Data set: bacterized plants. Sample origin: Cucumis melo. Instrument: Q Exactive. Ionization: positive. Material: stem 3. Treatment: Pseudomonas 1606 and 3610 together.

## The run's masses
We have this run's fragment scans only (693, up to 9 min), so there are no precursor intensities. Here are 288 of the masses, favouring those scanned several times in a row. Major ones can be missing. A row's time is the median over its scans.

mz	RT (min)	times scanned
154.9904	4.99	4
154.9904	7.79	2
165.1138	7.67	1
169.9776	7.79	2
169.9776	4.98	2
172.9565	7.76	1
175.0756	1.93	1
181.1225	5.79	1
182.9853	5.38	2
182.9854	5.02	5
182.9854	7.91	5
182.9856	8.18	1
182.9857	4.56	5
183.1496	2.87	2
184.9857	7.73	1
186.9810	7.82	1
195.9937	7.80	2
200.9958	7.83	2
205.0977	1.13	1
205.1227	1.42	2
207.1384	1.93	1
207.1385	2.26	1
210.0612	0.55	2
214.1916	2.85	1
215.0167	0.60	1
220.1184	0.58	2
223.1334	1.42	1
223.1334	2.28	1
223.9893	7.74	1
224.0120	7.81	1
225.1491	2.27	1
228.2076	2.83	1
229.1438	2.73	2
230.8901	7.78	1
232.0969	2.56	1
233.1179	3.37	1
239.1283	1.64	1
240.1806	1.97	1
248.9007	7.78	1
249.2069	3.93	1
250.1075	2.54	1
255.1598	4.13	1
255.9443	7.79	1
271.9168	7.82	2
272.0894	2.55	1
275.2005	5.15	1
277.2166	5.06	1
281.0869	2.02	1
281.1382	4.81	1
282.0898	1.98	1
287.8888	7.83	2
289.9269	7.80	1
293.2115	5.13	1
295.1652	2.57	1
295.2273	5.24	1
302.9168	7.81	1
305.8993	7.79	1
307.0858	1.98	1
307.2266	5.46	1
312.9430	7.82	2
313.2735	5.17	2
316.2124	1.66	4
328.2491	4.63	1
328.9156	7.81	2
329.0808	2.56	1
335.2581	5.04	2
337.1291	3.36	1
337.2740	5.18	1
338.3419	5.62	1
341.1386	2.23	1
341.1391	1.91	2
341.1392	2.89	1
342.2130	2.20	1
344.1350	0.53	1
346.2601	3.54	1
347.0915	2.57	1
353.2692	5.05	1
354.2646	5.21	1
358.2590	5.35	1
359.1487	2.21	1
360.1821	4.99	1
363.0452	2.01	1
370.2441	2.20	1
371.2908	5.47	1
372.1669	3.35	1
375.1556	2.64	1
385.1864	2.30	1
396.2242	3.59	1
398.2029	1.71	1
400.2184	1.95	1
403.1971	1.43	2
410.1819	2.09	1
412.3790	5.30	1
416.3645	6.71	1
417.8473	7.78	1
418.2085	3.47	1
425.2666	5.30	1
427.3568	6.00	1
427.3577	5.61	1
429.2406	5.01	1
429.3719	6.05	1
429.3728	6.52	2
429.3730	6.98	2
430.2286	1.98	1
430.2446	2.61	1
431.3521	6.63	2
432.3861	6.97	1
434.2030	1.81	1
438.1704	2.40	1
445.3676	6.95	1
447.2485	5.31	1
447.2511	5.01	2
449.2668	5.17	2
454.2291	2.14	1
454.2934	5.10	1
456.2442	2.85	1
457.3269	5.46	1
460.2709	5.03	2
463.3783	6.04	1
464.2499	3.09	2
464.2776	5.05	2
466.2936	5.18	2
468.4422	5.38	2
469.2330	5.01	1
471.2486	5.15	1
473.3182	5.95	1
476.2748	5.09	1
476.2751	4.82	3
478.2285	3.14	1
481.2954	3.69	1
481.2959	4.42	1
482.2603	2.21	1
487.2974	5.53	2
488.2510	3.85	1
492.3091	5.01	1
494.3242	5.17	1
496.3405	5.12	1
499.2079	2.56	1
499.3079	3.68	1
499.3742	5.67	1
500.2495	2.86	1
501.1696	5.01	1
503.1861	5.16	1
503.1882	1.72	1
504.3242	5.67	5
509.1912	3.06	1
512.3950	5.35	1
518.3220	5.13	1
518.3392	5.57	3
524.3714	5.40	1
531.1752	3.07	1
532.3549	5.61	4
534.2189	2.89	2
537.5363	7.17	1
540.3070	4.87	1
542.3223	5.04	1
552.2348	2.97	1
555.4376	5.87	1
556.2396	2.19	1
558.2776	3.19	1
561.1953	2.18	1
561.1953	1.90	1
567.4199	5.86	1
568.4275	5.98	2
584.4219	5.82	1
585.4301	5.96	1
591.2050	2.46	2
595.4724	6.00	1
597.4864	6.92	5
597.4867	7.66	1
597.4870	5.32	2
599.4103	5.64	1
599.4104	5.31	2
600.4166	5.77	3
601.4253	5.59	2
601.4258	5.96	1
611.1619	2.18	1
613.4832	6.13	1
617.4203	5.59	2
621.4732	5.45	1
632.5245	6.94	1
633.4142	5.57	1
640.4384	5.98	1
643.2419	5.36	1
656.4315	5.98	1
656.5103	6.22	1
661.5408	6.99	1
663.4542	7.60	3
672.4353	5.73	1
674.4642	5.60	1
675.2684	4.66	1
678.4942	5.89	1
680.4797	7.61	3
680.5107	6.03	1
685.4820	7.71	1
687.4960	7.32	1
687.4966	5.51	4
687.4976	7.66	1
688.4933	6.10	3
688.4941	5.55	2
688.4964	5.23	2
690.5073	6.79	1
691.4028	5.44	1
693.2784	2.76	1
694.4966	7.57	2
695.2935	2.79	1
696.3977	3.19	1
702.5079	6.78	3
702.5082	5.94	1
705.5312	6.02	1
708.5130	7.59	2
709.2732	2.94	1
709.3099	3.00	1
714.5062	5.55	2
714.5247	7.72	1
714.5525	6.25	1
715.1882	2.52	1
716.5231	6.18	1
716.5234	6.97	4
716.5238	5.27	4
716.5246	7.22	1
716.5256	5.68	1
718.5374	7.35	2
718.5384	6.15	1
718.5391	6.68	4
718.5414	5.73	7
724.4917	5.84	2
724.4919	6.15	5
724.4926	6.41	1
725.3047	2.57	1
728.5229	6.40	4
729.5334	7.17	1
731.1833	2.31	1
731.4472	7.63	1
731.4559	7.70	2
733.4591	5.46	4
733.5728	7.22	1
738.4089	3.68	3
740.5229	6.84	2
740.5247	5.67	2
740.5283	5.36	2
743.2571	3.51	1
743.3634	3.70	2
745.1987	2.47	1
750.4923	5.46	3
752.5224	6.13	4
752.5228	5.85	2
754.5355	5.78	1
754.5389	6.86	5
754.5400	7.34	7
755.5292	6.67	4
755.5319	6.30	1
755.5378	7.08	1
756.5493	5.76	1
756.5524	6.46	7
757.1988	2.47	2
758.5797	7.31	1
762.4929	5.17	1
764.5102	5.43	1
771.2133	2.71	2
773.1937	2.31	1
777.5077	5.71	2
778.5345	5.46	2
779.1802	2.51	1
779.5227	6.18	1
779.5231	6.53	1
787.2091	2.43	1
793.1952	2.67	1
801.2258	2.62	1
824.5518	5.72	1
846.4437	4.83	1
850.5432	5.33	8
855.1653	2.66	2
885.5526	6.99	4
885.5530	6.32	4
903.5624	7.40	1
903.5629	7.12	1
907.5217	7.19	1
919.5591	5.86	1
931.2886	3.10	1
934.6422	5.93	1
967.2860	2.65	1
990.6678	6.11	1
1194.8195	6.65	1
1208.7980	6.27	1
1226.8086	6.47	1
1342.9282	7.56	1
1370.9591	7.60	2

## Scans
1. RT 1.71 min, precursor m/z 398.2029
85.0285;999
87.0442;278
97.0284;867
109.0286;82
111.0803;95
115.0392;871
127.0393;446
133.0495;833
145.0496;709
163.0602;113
Tentatively 3-Methyl-3-butenyl apiosyl-(1->6)-glucoside, C=C(C)CCOC1OC(COC2OCC(O)(CO)C2O)C(O)C(O)C1O or a related isomer (C16H28O10, [M+NH4]+). Confidence 0.50.
Possible structures for C16H28O10 [M+NH4]+ (probability): 3-Methyl-3-butenyl apiosyl-(1->6)-glucoside, C=C(C)CCOC1OC(COC2OCC(O)(CO)C2O)C(O)C(O)C1O (0.10); other (0.90)
Peaks: 85.0285 C4H5O2+; 87.0442 C4H7O2+; 97.0284 C5H5O2+; 109.0286 C6H5O2+; 111.0803 C7H11O+; 115.0392 C5H7O3+; 127.0393 C6H7O3+; 133.0495 C5H9O4+; 145.0496 C6H9O4+; 163.0602 C6H11O5+

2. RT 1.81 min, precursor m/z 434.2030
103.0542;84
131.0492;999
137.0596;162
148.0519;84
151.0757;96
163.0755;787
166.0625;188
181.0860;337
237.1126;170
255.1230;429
Tentatively COc1cc(C=CCO)ccc1OC(CO)COC1OC(CO)C(O)C(O)C1O or a related isomer (C19H28O10, [M+NH4]+). Confidence 0.52.
Possible structures for C19H28O10 [M+NH4]+ (probability): COc1cc(C=CCO)ccc1OC(CO)COC1OC(CO)C(O)C(O)C1O (0.28); COc1cc(C=CCOC(CO)COC2OC(CO)C(O)C(O)C2O)ccc1O (0.13); other (0.59)
Peaks: 103.0542 C8H7+; 131.0492 C9H7O+; 137.0596 C8H9O2+; 151.0757 C9H11O2+; 163.0755 C10H11O2+; 166.0625 C9H10O3+•; 181.0860 C10H13O3+; 237.1126 C13H17O4+; 255.1230 C13H19O5+

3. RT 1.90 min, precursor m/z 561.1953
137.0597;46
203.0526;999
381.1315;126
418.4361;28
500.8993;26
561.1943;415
Likely Tanegoside (Not validated), COc1cc(C2OCC(C(OC3OC(CO)C(O)C(O)C3O)c3ccc(O)c(OC)c3)C2CO)ccc1O or a close isomer (C26H34O12, [M+Na]+). Confidence 0.86. Likely class: Lignan glycosides.
Possible structures for C26H34O12 [M+Na]+ (probability): Tanegoside (Not validated), COc1cc(C2OCC(C(OC3OC(CO)C(O)C(O)C3O)c3ccc(O)c(OC)c3)C2CO)ccc1O (0.18); other (0.82)
Peaks: 137.0597 C8H9O2+; 203.0526 C6H12NaO6+; 381.1315 C20H22NaO6+; 561.1943 C26H34NaO12+ precursor

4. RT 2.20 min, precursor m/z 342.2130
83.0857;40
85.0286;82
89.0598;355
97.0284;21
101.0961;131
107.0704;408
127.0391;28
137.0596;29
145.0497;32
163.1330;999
Likely CCCCOCCOCCOC1OC(CO)C(O)C(O)C1O or a close isomer (C14H28O8, [M+NH4]+). Confidence 0.74.
Peaks: 85.0286 C4H5O2+; 89.0598 C4H9O2+; 101.0961 C6H13O+; 107.0704 C4H11O3+; 163.1330 C8H19O3+

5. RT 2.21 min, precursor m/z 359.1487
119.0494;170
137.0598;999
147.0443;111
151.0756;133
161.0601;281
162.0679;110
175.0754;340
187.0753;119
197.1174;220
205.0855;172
[M+H-H2O]+ of C20H24O7; best candidate, uncertain: COc1cc(C(O)C(CO)Oc2ccc(C=CCO)cc2OC)ccc1O. Confidence 0.59.
Possible structures for C20H24O7 [M+H-H2O]+ (probability): COc1cc(C(O)C(CO)Oc2ccc(C=CCO)cc2OC)ccc1O (0.59); other (0.41)
Peaks: 119.0494 C8H7O+; 137.0598 C8H9O2+; 147.0443 C9H7O2+; 151.0756 C9H11O2+; 161.0601 C10H9O2+; 162.0679 C10H10O2+•; 175.0754 C11H11O2+; 187.0753 C12H11O2+; 197.1174 C11H17O3+; 205.0855 C12H13O3+

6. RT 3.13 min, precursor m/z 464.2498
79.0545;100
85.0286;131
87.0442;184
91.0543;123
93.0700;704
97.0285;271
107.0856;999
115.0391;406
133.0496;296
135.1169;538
[M+NH4]+ of C21H34O10; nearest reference CC1(C)C2CC=C(COC3OC(COC4OCC(O)(CO)C4O)C(O)C(O)C3O)C1C2, or a close isomer.
Peaks: 79.0545 C6H7+; 85.0286 C4H5O2+; 87.0442 C4H7O2+; 91.0543 C7H7+; 93.0700 C7H9+; 97.0285 C5H5O2+; 107.0856 C8H11+; 115.0391 C5H7O3+; 133.0496 C5H9O4+; 135.1169 C10H15+

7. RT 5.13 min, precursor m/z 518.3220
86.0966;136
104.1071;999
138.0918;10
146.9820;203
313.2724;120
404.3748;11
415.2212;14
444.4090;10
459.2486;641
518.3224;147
LPC 16:0, C24H50NO7P, [M+Na]+ (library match).
Peaks: 86.0966 C5H12N+; 104.1071 C5H14NO+; 146.9820 C2H5NaO4P+; 415.2212 C19H37NaO6P+; 459.2486 C21H41NaO7P+ (C3H9N lost); 518.3224 C24H50NNaO7P+ precursor

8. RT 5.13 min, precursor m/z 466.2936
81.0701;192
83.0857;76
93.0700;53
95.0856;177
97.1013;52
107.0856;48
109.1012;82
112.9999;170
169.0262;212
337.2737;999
Tentatively CCCCCC=CCC=CCCCCCCCC(=O)OCC(O)COP(=O)(O)OC or a related isomer (C22H41O7P, [M+NH4]+). Confidence 0.52. Likely class: Glycerophospholipids.
Peaks: 81.0701 C6H9+; 83.0857 C6H11+; 93.0700 C7H9+; 95.0856 C7H11+; 97.1013 C7H13+; 107.0856 C8H11+; 109.1012 C8H13+; 112.9999 CH6O4P+; 169.0262 C4H10O5P+; 337.2737 C21H37O3+

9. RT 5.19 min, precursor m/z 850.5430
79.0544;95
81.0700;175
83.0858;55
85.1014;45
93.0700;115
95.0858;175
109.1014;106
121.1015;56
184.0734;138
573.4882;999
phosphatidylinositol; PI 34:3; C43H77O13P; [M+NH4]+.
Peaks: 79.0544 C6H7+; 81.0700 C6H9+; 83.0858 C6H11+; 85.1014 C6H13+; 93.0700 C7H9+; 95.0858 C7H11+; 109.1014 C8H13+; 573.4882 C37H65O4+

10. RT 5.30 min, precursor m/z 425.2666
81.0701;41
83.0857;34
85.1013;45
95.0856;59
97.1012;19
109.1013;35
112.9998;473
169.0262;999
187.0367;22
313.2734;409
Tentatively CCCCCCCCCCCCCCCC(=O)OCC(O)COP(=O)(O)OC or a related isomer (C20H41O7P, [M+H]+). Confidence 0.62.
Peaks: 81.0701 C6H9+; 85.1013 C6H13+; 95.0856 C7H11+; 112.9998 CH6O4P+; 169.0262 C4H10O5P+; 313.2734 C19H37O3+

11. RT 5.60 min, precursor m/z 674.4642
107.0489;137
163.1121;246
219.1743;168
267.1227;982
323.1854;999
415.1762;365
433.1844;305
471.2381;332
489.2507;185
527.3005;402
Likely CC(C)(C)c1cc(CCC(=O)OCC(CO)(CO)COC(=O)CCc2cc(C(C)(C)C)c(O)c(C(C)(C)C)c2)cc(C(C)(C)C)c1O (C39H60O8, [M+NH4]+). Confidence 0.77.
Possible structures for C39H60O8 [M+NH4]+ (probability): CC(C)(C)c1cc(CCC(=O)OCC(CO)(CO)COC(=O)CCc2cc(C(C)(C)C)c(O)c(C(C)(C)C)c2)cc(C(C)(C)C)c1O (0.77); other (0.23)
Peaks: 107.0489 C7H7O+ hydroxybenzyl; 163.1121 C11H15O+; 219.1743 C15H23O+ from *Cc1cc(C(C)(C)C)c(O)c(C(C)(C)C)c1; 267.1227 C14H19O5+; 323.1854 C18H27O5+

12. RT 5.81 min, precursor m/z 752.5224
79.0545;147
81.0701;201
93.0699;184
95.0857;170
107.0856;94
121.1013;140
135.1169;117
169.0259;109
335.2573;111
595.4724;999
Tentatively CCC=CCC=CCC=CCC=CCCCCC(=O)OC(COC(=O)CCCCCCCC=CCC=CCCCCCC)COP(=O)(O)OCC or a related isomer (C42H71O8P, [M+NH4]+). Confidence 0.52.
Peaks: 79.0545 C6H7+; 81.0701 C6H9+; 93.0699 C7H9+; 95.0857 C7H11+; 107.0856 C8H11+; 135.1169 C10H15+; 169.0259 C4H10O5P+; 335.2573 C21H35O3+

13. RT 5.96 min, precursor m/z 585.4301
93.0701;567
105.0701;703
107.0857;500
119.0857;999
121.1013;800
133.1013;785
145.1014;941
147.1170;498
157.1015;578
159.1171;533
Tentative: Antheraxanthin (C40H56O3, [M+H]+), CC(C=CC=C(C)C=CC1=C(C)CC(O)CC1(C)C)=CC=CC=C(C)C=CC=C(C)C=CC12OC1(C)CC(O)CC2(C)C, or a close isomer.
Peaks: 93.0701 C7H9+; 105.0701 C8H9+; 107.0857 C8H11+; 119.0857 C9H11+; 133.1013 C10H13+; 145.1014 C11H13+; 147.1170 C11H15+; 157.1015 C12H13+; 159.1171 C12H15+

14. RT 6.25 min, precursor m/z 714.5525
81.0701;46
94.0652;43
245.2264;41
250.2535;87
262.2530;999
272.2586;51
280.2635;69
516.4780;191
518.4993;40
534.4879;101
Tentatively the lipid HexCer 34:2;O3 (C40H75NO9, [M+H]+). Confidence 0.63.
Peaks: 81.0701 C6H9+; 94.0652 C6H8N+; 245.2264 C18H29+; 250.2535 C17H32N+; 262.2530 C18H32N+; 272.2586 C16H34NO2+; 280.2635 C18H34NO+; 516.4780 C34H62NO2+; 534.4879 C34H64NO3+

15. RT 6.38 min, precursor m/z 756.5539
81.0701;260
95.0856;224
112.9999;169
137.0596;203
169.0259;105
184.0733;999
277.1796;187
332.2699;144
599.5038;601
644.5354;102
Level 3: PC 34:3 | C42H78NO8P | [M+H]+.
Peaks: 81.0701 C6H9+; 95.0856 C7H11+; 112.9999 CH6O4P+; 137.0596 C8H9O2+; 169.0259 C4H10O5P+; 184.0733 C5H15NO4P+; 277.1796 C17H25O3+; 599.5038 C39H67O4+

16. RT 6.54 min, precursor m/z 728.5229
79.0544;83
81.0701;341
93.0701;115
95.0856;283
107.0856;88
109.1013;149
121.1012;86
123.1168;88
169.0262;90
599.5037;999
Likely CCCCCC=CCC=CCCCCCCCC(=O)OCC(COP(=O)(O)OC)OC(=O)CCCCCCCC=CCC=CCCCCC or a close isomer (C40H71O8P, [M+NH4]+). Confidence 0.74.
Peaks: 79.0544 C6H7+; 81.0701 C6H9+; 93.0701 C7H9+; 95.0856 C7H11+; 107.0856 C8H11+; 109.1013 C8H13+; 123.1168 C9H15+; 169.0262 C4H10O5P+; 599.5037 C39H67O4+

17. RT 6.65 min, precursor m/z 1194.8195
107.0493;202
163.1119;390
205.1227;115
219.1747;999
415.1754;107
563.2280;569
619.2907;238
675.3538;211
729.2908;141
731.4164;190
Likely Antioxidant 1010, CC(C)(C)c1cc(CCC(=O)OCC(COC(=O)CCc2cc(C(C)(C)C)c(O)c(C(C)(C)C)c2)(COC(=O)CCc2cc(C(C)(C)C)c(O)c(C(C)(C)C)c2)COC(=O)CCc2cc(C(C)(C)C)c(O)c(C(C)(C)C)c2)cc(C(C)(C)C)c1O (C73H108O12, [M+NH4]+). Confidence 0.85.
Possible structures for C73H108O12 [M+NH4]+ (probability): Antioxidant 1010, CC(C)(C)c1cc(CCC(=O)OCC(COC(=O)CCc2cc(C(C)(C)C)c(O)c(C(C)(C)C)c2)(COC(=O)CCc2cc(C(C)(C)C)c(O)c(C(C)(C)C)c2)COC(=O)CCc2cc(C(C)(C)C)c(O)c(C(C)(C)C)c2)cc(C(C)(C)C)c1O (0.85); other (0.15)
Peaks: 107.0493 C7H7O+ hydroxybenzyl; 163.1119 C11H15O+; 205.1227 C13H17O2+; 219.1747 C15H23O+ from *Cc1cc(C(C)(C)C)c(O)c(C(C)(C)C)c1; 415.1754 C23H27O7+; 675.3538 C40H51O9+; 729.2908 C41H45O12+; 731.4164 C44H59O9+

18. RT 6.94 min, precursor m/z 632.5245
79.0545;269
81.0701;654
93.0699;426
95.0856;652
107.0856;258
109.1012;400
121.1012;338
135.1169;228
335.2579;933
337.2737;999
Lipid: DG 18:2_18:3 (C39H66O5, [M+NH4]+).
Peaks: 79.0545 C6H7+; 81.0701 C6H9+; 93.0699 C7H9+; 95.0856 C7H11+; 107.0856 C8H11+; 109.1012 C8H13+; 135.1169 C10H15+; 335.2579 C21H35O3+; 337.2737 C21H37O3+

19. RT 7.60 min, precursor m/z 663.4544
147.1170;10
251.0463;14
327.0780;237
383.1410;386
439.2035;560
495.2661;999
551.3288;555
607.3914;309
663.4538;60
Level 2: Tris(2,4-di-tert-butylphenyl)phosphate | C42H63O4P | [M+H]+ | CC(C)(C)c1ccc(OP(=O)(Oc2ccc(C(C)(C)C)cc2C(C)(C)C)Oc2ccc(C(C)(C)C)cc2C(C)(C)C)c(C(C)(C)C)c1.
Peaks: 383.1410 C22H24O4P+; 439.2035 C26H32O4P+; 495.2661 C30H40O4P+; 551.3288 C34H48O4P+; 607.3914 C38H56O4P+ (C4H8 lost); 663.4538 C42H64O4P+ precursor

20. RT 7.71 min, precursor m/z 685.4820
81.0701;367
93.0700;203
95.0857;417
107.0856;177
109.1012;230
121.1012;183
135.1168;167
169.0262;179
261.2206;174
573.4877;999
Tentatively CCC=CCC=CCC=CCCCCCCCC(=O)OC(COC(=O)CCCCCCCCCCCCCCC)COP(=O)(O)OC or a related isomer (C38H69O8P, [M+H]+). Confidence 0.56. Likely class: Glycerophospholipids.
Peaks: 81.0701 C6H9+; 93.0700 C7H9+; 95.0857 C7H11+; 107.0856 C8H11+; 109.1012 C8H13+; 135.1168 C10H15+; 169.0262 C4H10O5P+; 261.2206 C18H29O+; 573.4877 C37H65O4+

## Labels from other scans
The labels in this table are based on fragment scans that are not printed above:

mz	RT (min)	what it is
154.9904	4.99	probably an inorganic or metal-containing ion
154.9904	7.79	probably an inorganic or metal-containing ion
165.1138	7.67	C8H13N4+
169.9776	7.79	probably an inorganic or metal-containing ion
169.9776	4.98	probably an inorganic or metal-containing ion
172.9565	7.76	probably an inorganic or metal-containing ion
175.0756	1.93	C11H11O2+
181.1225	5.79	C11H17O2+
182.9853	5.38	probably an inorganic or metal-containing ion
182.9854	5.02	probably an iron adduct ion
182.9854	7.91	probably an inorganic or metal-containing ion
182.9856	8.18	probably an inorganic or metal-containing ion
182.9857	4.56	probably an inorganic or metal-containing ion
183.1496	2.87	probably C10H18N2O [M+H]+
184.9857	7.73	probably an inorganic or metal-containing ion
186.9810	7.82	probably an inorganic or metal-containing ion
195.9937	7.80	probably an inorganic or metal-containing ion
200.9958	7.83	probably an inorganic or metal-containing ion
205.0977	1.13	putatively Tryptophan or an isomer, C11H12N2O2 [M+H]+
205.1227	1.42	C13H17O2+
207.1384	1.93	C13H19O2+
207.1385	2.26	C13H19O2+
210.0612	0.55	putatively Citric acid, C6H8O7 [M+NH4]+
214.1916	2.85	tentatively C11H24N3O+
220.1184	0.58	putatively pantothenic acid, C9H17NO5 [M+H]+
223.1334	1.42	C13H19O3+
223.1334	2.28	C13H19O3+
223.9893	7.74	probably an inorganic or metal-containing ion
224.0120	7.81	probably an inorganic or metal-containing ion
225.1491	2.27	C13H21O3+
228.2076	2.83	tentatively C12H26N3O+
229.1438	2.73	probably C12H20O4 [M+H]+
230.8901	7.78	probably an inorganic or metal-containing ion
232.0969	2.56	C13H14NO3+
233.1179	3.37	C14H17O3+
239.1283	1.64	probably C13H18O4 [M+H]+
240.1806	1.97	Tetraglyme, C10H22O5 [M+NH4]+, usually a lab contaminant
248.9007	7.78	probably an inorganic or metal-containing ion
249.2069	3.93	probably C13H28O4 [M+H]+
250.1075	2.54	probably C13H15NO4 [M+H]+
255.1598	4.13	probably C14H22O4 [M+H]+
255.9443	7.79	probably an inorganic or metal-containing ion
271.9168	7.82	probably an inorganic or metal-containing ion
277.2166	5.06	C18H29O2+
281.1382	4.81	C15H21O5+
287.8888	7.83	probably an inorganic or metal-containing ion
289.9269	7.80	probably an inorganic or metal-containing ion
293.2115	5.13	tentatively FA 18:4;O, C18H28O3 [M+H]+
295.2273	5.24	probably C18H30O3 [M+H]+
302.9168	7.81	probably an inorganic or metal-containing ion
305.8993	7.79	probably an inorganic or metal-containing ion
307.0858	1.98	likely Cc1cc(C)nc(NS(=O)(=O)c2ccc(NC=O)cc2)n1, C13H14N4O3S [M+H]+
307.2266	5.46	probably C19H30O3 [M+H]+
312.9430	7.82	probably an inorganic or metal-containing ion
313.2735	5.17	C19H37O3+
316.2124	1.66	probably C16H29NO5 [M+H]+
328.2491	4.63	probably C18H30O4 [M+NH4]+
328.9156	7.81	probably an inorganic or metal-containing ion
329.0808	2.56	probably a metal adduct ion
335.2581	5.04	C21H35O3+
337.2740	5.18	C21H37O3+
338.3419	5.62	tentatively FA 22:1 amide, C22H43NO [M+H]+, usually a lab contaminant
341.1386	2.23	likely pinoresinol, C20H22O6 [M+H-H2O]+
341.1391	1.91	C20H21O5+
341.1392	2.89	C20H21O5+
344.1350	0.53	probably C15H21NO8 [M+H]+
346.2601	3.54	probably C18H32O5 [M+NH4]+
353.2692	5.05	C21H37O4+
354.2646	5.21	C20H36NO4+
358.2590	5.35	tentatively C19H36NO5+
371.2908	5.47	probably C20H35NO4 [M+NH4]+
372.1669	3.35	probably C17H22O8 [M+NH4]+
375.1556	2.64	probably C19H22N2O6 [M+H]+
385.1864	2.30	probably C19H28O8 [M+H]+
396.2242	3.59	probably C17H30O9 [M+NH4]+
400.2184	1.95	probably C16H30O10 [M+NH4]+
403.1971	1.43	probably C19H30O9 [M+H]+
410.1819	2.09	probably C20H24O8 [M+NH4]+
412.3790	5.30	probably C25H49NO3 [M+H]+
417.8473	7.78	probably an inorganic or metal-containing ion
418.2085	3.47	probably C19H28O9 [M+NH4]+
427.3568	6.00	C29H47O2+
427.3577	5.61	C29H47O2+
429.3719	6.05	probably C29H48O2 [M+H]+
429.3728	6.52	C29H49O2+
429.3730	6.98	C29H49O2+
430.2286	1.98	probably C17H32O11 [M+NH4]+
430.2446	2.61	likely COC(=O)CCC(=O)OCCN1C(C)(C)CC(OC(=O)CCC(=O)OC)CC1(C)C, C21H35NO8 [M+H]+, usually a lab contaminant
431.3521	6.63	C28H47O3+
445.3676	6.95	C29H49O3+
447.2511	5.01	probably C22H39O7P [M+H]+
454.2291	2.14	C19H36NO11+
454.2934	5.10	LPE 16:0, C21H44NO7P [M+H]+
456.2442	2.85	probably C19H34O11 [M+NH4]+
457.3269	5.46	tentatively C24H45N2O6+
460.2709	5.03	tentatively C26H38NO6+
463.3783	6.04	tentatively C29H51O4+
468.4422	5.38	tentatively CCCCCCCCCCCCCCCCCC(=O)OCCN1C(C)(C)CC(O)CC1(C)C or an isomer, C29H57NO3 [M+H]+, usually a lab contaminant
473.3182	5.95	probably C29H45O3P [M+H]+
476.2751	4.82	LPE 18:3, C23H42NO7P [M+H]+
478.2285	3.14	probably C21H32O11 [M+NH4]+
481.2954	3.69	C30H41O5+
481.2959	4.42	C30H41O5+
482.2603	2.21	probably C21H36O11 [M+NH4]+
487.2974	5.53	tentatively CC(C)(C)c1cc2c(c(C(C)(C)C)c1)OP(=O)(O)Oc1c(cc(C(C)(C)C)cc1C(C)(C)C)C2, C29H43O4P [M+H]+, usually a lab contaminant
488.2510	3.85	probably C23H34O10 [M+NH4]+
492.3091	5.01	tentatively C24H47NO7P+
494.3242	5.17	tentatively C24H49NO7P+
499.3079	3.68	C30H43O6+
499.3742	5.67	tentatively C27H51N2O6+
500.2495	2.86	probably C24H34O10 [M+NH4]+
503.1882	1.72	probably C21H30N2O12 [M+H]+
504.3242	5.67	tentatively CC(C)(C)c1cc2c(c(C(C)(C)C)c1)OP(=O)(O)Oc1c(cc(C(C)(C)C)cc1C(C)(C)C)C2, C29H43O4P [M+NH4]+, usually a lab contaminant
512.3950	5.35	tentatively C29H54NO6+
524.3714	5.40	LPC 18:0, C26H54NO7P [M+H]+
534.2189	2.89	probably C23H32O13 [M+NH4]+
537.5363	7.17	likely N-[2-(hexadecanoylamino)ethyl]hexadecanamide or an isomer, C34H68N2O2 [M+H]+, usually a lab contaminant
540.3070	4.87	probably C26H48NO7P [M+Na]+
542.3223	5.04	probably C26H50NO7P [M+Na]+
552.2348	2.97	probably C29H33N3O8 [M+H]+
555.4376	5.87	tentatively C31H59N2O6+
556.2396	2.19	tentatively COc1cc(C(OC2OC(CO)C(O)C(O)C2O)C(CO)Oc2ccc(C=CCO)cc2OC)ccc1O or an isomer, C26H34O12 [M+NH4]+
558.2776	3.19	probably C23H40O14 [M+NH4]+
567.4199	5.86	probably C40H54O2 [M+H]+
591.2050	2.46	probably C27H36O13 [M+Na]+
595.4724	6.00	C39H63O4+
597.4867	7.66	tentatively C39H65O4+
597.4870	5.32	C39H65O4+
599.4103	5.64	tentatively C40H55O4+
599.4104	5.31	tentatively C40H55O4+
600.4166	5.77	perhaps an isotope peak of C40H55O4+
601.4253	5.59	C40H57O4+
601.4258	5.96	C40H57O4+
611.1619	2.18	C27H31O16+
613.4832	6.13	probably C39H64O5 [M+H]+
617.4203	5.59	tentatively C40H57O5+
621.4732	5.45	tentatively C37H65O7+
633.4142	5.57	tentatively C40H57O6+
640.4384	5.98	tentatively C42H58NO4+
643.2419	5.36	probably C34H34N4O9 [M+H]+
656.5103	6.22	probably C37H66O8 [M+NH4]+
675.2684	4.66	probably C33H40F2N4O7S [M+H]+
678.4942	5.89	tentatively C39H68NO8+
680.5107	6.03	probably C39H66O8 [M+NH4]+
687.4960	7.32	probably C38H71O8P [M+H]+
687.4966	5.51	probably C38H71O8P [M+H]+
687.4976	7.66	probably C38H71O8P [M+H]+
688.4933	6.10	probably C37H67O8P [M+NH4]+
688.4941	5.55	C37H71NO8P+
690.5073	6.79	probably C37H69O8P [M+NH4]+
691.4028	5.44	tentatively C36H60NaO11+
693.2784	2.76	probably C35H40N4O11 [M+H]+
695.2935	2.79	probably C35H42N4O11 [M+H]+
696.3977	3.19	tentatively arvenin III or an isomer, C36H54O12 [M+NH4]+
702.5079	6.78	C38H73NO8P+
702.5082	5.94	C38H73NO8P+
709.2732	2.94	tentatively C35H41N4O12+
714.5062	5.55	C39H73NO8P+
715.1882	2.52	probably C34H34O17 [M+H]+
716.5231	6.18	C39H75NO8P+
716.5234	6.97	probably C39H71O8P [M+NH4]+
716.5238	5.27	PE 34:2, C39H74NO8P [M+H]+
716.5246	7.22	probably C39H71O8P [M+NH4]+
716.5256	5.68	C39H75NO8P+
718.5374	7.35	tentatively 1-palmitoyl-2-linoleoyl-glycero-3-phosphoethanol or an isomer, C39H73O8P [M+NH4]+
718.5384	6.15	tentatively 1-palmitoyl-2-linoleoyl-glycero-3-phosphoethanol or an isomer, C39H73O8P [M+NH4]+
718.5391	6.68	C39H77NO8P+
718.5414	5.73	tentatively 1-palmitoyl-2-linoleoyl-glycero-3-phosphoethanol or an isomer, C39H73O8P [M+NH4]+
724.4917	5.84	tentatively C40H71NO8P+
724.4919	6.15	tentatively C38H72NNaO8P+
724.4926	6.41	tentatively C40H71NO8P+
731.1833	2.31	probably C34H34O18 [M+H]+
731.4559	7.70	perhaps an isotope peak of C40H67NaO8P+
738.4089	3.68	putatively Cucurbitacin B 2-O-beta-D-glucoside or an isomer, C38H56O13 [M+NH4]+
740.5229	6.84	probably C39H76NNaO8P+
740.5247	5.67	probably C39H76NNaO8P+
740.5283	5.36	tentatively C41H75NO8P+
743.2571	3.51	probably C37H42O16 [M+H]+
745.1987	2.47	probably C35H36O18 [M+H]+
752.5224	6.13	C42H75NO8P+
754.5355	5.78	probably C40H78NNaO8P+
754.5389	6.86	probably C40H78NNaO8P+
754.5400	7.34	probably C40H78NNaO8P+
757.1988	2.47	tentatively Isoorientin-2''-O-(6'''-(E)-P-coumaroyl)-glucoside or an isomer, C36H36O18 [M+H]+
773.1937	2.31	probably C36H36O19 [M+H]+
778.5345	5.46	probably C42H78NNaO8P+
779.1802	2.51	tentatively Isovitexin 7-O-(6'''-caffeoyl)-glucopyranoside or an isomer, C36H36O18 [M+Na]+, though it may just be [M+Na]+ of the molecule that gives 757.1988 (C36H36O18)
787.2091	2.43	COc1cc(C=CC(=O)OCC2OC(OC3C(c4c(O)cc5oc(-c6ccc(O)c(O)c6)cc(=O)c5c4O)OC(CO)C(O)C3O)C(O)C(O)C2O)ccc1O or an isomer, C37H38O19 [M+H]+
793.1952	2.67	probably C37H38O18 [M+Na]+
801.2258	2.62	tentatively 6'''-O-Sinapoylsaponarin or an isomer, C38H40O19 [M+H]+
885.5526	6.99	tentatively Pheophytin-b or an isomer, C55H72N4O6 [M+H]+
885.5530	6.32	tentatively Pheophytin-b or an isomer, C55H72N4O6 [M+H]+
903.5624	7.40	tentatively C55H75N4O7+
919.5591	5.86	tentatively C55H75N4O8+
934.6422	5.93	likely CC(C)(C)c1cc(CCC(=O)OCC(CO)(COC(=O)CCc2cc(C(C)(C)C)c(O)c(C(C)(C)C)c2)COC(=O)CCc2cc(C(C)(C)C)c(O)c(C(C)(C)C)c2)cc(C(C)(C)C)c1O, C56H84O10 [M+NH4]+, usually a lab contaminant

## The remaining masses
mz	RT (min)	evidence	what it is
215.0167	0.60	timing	probably [M+Na]+ of the molecule that gives 210.0612 (putatively Citric acid)
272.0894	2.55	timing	probably [M+Na]+ of the molecule that gives 250.1075 (C13H15NO4)
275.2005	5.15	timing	probably [M+H-H2O]+ of the molecule that gives 293.2115 (tentatively FA 18:4;O)
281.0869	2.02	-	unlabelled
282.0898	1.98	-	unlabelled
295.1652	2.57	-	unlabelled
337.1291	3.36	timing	probably [M+H-H2O]+ of the molecule that gives 372.1669 (C17H22O8)
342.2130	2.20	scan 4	likely CCCCOCCOCCOC1OC(CO)C(O)C(O)C1O or an isomer, C14H28O8 [M+NH4]+, usually a lab contaminant
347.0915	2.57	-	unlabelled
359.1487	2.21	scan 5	tentatively COc1cc(C(O)C(CO)Oc2ccc(C=CCO)cc2OC)ccc1O, C20H24O7 [M+H-H2O]+
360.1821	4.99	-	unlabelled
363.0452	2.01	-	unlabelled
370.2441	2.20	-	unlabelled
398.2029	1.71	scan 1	tentatively 3-Methyl-3-butenyl apiosyl-(1->6)-glucoside or an isomer, C16H28O10 [M+NH4]+
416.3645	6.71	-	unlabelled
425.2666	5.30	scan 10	tentatively CCCCCCCCCCCCCCCC(=O)OCC(O)COP(=O)(O)OC or an isomer, C20H41O7P [M+H]+
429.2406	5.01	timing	probably [M+H-H2O]+ of the molecule that gives 447.2511 (C22H39O7P)
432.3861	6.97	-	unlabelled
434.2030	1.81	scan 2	tentatively COc1cc(C=CCO)ccc1OC(CO)COC1OC(CO)C(O)C(O)C1O or an isomer, C19H28O10 [M+NH4]+
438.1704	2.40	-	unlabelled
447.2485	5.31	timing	probably [M+Na]+ of the molecule that gives 425.2666 (tentatively CCCCCCCCCCCCCCCC(=O)OCC(O)COP(=O)(O)OC or an isomer)
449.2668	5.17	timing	probably [M+H]+ of the molecule that gives 466.2936 (tentatively CCCCCC=CCC=CCCCCCCCC(=O)OCC(O)COP(=O)(O)OC or an isomer)
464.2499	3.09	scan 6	tentatively CC1(C)C2CC=C(COC3OC(COC4OCC(O)(CO)C4O)C(O)C(O)C3O)C1C2 or an isomer, C21H34O10 [M+NH4]+
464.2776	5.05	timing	probably [M+NH4]+ of the molecule that gives 447.2511 (C22H39O7P)
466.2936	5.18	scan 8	tentatively CCCCCC=CCC=CCCCCCCCC(=O)OCC(O)COP(=O)(O)OC or an isomer, C22H41O7P [M+NH4]+
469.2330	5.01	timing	probably [M+Na]+ of the molecule that gives 447.2511 (C22H39O7P)
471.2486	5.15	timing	probably [M+Na]+ of the molecule that gives 466.2936 (tentatively CCCCCC=CCC=CCCCCCCCC(=O)OCC(O)COP(=O)(O)OC or an isomer)
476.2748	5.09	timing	probably [M+Na]+ of the molecule that gives 454.2934 (LPE 16:0)
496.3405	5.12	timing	probably [M+H]+ of the molecule that gives 518.3220 (putatively LPC 16:0)
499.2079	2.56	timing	probably [2M+H]+ of the molecule that gives 250.1075 (C13H15NO4)
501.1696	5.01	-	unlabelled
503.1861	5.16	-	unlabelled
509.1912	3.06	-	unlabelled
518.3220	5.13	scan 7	putatively LPC 16:0, C24H50NO7P [M+Na]+
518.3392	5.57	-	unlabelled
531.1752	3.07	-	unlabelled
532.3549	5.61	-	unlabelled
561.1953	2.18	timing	probably [M+Na]+ of the molecule that gives 556.2396 (C26H34O12)
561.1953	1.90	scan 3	likely Tanegoside (Not validated) or an isomer, C26H34O12 [M+Na]+
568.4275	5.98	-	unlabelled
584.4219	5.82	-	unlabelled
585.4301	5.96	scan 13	tentatively Antheraxanthin or an isomer, C40H56O3 [M+H]+
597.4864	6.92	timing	probably [M+H-H2O]+ of the molecule that gives 632.5245 (DG 18:2_18:3)
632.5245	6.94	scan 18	DG 18:2_18:3, C39H66O5 [M+NH4]+
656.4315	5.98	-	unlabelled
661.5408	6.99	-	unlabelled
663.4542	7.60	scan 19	putatively Tris(2,4-di-tert-butylphenyl)phosphate, C42H63O4P [M+H]+, usually a lab contaminant
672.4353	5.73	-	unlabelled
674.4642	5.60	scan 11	likely CC(C)(C)c1cc(CCC(=O)OCC(CO)(CO)COC(=O)CCc2cc(C(C)(C)C)c(O)c(C(C)(C)C)c2)cc(C(C)(C)C)c1O, C39H60O8 [M+NH4]+, usually a lab contaminant
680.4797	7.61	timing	probably [M+NH4]+ of the molecule that gives 663.4542 (putatively Tris(2,4-di-tert-butylphenyl)phosphate), usually a lab contaminant
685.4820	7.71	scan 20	tentatively CCC=CCC=CCC=CCCCCCCCC(=O)OC(COC(=O)CCCCCCCCCCCCCCC)COP(=O)(O)OC or an isomer, C38H69O8P [M+H]+
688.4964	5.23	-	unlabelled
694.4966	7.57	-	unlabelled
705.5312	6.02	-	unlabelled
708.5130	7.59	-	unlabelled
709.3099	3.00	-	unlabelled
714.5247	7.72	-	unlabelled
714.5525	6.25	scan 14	tentatively HexCer 34:2;O3, C40H75NO9 [M+H]+
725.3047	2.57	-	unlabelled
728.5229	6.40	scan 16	likely CCCCCC=CCC=CCCCCCCCC(=O)OCC(COP(=O)(O)OC)OC(=O)CCCCCCCC=CCC=CCCCCC or an isomer, C40H71O8P [M+NH4]+
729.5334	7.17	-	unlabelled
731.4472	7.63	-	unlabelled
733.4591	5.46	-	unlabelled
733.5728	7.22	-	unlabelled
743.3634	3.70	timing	probably [M+Na]+ of the molecule that gives 738.4089 (putatively Cucurbitacin B 2-O-beta-D-glucoside or an isomer)
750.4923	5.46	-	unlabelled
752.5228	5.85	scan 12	tentatively CCC=CCC=CCC=CCC=CCCCCC(=O)OC(COC(=O)CCCCCCCC=CCC=CCCCCCC)COP(=O)(O)OCC or an isomer, C42H71O8P [M+NH4]+
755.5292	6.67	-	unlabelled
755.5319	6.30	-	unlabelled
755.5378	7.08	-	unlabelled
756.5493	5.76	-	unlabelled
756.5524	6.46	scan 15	PC 34:3, C42H78NO8P [M+H]+
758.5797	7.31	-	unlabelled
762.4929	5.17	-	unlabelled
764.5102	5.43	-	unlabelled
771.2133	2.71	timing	probably [M+H]+ of the molecule that gives 793.1952 (C37H38O18)
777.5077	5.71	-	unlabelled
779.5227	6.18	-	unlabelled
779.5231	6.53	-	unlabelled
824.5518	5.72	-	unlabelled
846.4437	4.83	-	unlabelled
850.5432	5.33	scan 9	PI 34:3, C43H77O13P [M+NH4]+
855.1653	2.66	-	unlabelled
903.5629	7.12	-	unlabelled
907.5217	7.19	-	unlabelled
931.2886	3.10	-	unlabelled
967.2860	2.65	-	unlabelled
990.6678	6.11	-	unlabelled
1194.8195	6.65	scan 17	likely Antioxidant 1010, C73H108O12 [M+NH4]+, usually a lab contaminant
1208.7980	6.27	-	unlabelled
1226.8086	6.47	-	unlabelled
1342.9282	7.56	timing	probably [2M+NH4]+ of the molecule that gives 663.4542 (putatively Tris(2,4-di-tert-butylphenyl)phosphate), usually a lab contaminant
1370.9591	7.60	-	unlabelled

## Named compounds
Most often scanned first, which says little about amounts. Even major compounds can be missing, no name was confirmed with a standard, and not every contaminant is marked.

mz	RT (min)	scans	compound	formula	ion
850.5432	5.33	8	PI 34:3	C43H77O13P	[M+NH4]+
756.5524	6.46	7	PC 34:3	C42H78NO8P	[M+H]+
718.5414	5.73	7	tentatively 1-palmitoyl-2-linoleoyl-glycero-3-phosphoethanol or an isomer	C39H73O8P	[M+NH4]+
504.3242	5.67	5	tentatively CC(C)(C)c1cc2c(c(C(C)(C)C)c1)OP(=O)(O)Oc1c(cc(C(C)(C)C)cc1C(C)(C)C)C2, usually a lab contaminant	C29H43O4P	[M+NH4]+
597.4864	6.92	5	DG 18:2_18:3	C39H66O5	probably [M+H-H2O]+
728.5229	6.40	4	likely CCCCCC=CCC=CCCCCCCCC(=O)OCC(COP(=O)(O)OC)OC(=O)CCCCCCCC=CCC=CCCCCC or an isomer	C40H71O8P	[M+NH4]+
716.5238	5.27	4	PE 34:2	C39H74NO8P	[M+H]+
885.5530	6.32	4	tentatively Pheophytin-b or an isomer	C55H72N4O6	[M+H]+
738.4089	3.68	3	putatively Cucurbitacin B 2-O-beta-D-glucoside or an isomer	C38H56O13	[M+NH4]+
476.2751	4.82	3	LPE 18:3	C23H42NO7P	[M+H]+
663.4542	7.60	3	putatively Tris(2,4-di-tert-butylphenyl)phosphate, usually a lab contaminant	C42H63O4P	[M+H]+
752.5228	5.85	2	tentatively CCC=CCC=CCC=CCC=CCCCCC(=O)OC(COC(=O)CCCCCCCC=CCC=CCCCCCC)COP(=O)(O)OCC or an isomer	C42H71O8P	[M+NH4]+
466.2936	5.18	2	tentatively CCCCCC=CCC=CCCCCCCCC(=O)OCC(O)COP(=O)(O)OC or an isomer	C22H41O7P	[M+NH4]+
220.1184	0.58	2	putatively pantothenic acid	C9H17NO5	[M+H]+
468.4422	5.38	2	tentatively CCCCCCCCCCCCCCCCCC(=O)OCCN1C(C)(C)CC(O)CC1(C)C or an isomer, usually a lab contaminant	C29H57NO3	[M+H]+
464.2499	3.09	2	tentatively CC1(C)C2CC=C(COC3OC(COC4OCC(O)(CO)C4O)C(O)C(O)C3O)C1C2 or an isomer	C21H34O10	[M+NH4]+
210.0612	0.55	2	putatively Citric acid	C6H8O7	[M+NH4]+
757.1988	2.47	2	tentatively Isoorientin-2''-O-(6'''-(E)-P-coumaroyl)-glucoside or an isomer	C36H36O18	[M+H]+
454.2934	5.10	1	LPE 16:0	C21H44NO7P	[M+H]+
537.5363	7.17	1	likely N-[2-(hexadecanoylamino)ethyl]hexadecanamide or an isomer, usually a lab contaminant	C34H68N2O2	[M+H]+
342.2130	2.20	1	likely CCCCOCCOCCOC1OC(CO)C(O)C(O)C1O or an isomer, usually a lab contaminant	C14H28O8	[M+NH4]+
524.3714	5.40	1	LPC 18:0	C26H54NO7P	[M+H]+
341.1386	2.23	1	likely pinoresinol	C20H22O6	[M+H-H2O]+
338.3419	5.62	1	tentatively FA 22:1 amide, usually a lab contaminant	C22H43NO	[M+H]+
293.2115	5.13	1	tentatively FA 18:4;O	C18H28O3	[M+H]+
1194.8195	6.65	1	likely Antioxidant 1010, usually a lab contaminant	C73H108O12	[M+NH4]+
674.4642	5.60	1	likely CC(C)(C)c1cc(CCC(=O)OCC(CO)(CO)COC(=O)CCc2cc(C(C)(C)C)c(O)c(C(C)(C)C)c2)cc(C(C)(C)C)c1O, usually a lab contaminant	C39H60O8	[M+NH4]+
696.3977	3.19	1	tentatively arvenin III or an isomer	C36H54O12	[M+NH4]+
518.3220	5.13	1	putatively LPC 16:0	C24H50NO7P	[M+Na]+
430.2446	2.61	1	likely COC(=O)CCC(=O)OCCN1C(C)(C)CC(OC(=O)CCC(=O)OC)CC1(C)C, usually a lab contaminant	C21H35NO8	[M+H]+
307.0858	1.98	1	likely Cc1cc(C)nc(NS(=O)(=O)c2ccc(NC=O)cc2)n1	C13H14N4O3S	[M+H]+
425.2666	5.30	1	tentatively CCCCCCCCCCCCCCCC(=O)OCC(O)COP(=O)(O)OC or an isomer	C20H41O7P	[M+H]+
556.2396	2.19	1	tentatively COc1cc(C(OC2OC(CO)C(O)C(O)C2O)C(CO)Oc2ccc(C=CCO)cc2OC)ccc1O or an isomer	C26H34O12	[M+NH4]+
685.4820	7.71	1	tentatively CCC=CCC=CCC=CCCCCCCCC(=O)OC(COC(=O)CCCCCCCCCCCCCCC)COP(=O)(O)OC or an isomer	C38H69O8P	[M+H]+
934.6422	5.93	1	likely CC(C)(C)c1cc(CCC(=O)OCC(CO)(COC(=O)CCc2cc(C(C)(C)C)c(O)c(C(C)(C)C)c2)COC(=O)CCc2cc(C(C)(C)C)c(O)c(C(C)(C)C)c2)cc(C(C)(C)C)c1O, usually a lab contaminant	C56H84O10	[M+NH4]+
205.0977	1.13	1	putatively Tryptophan or an isomer	C11H12N2O2	[M+H]+
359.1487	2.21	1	tentatively COc1cc(C(O)C(CO)Oc2ccc(C=CCO)cc2OC)ccc1O	C20H24O7	[M+H-H2O]+
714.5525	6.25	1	tentatively HexCer 34:2;O3	C40H75NO9	[M+H]+
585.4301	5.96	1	tentatively Antheraxanthin or an isomer	C40H56O3	[M+H]+
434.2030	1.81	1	tentatively COc1cc(C=CCO)ccc1OC(CO)COC1OC(CO)C(O)C(O)C1O or an isomer	C19H28O10	[M+NH4]+
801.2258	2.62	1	tentatively 6'''-O-Sinapoylsaponarin or an isomer	C38H40O19	[M+H]+
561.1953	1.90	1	likely Tanegoside (Not validated) or an isomer	C26H34O12	[M+Na]+
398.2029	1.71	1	tentatively 3-Methyl-3-butenyl apiosyl-(1->6)-glucoside or an isomer	C16H28O10	[M+NH4]+
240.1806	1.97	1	Tetraglyme, usually a lab contaminant	C10H22O5	[M+NH4]+
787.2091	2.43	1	COc1cc(C=CC(=O)OCC2OC(OC3C(c4c(O)cc5oc(-c6ccc(O)c(O)c6)cc(=O)c5c4O)OC(CO)C(O)C3O)C(O)C(O)C2O)ccc1O or an isomer	C37H38O19	[M+H]+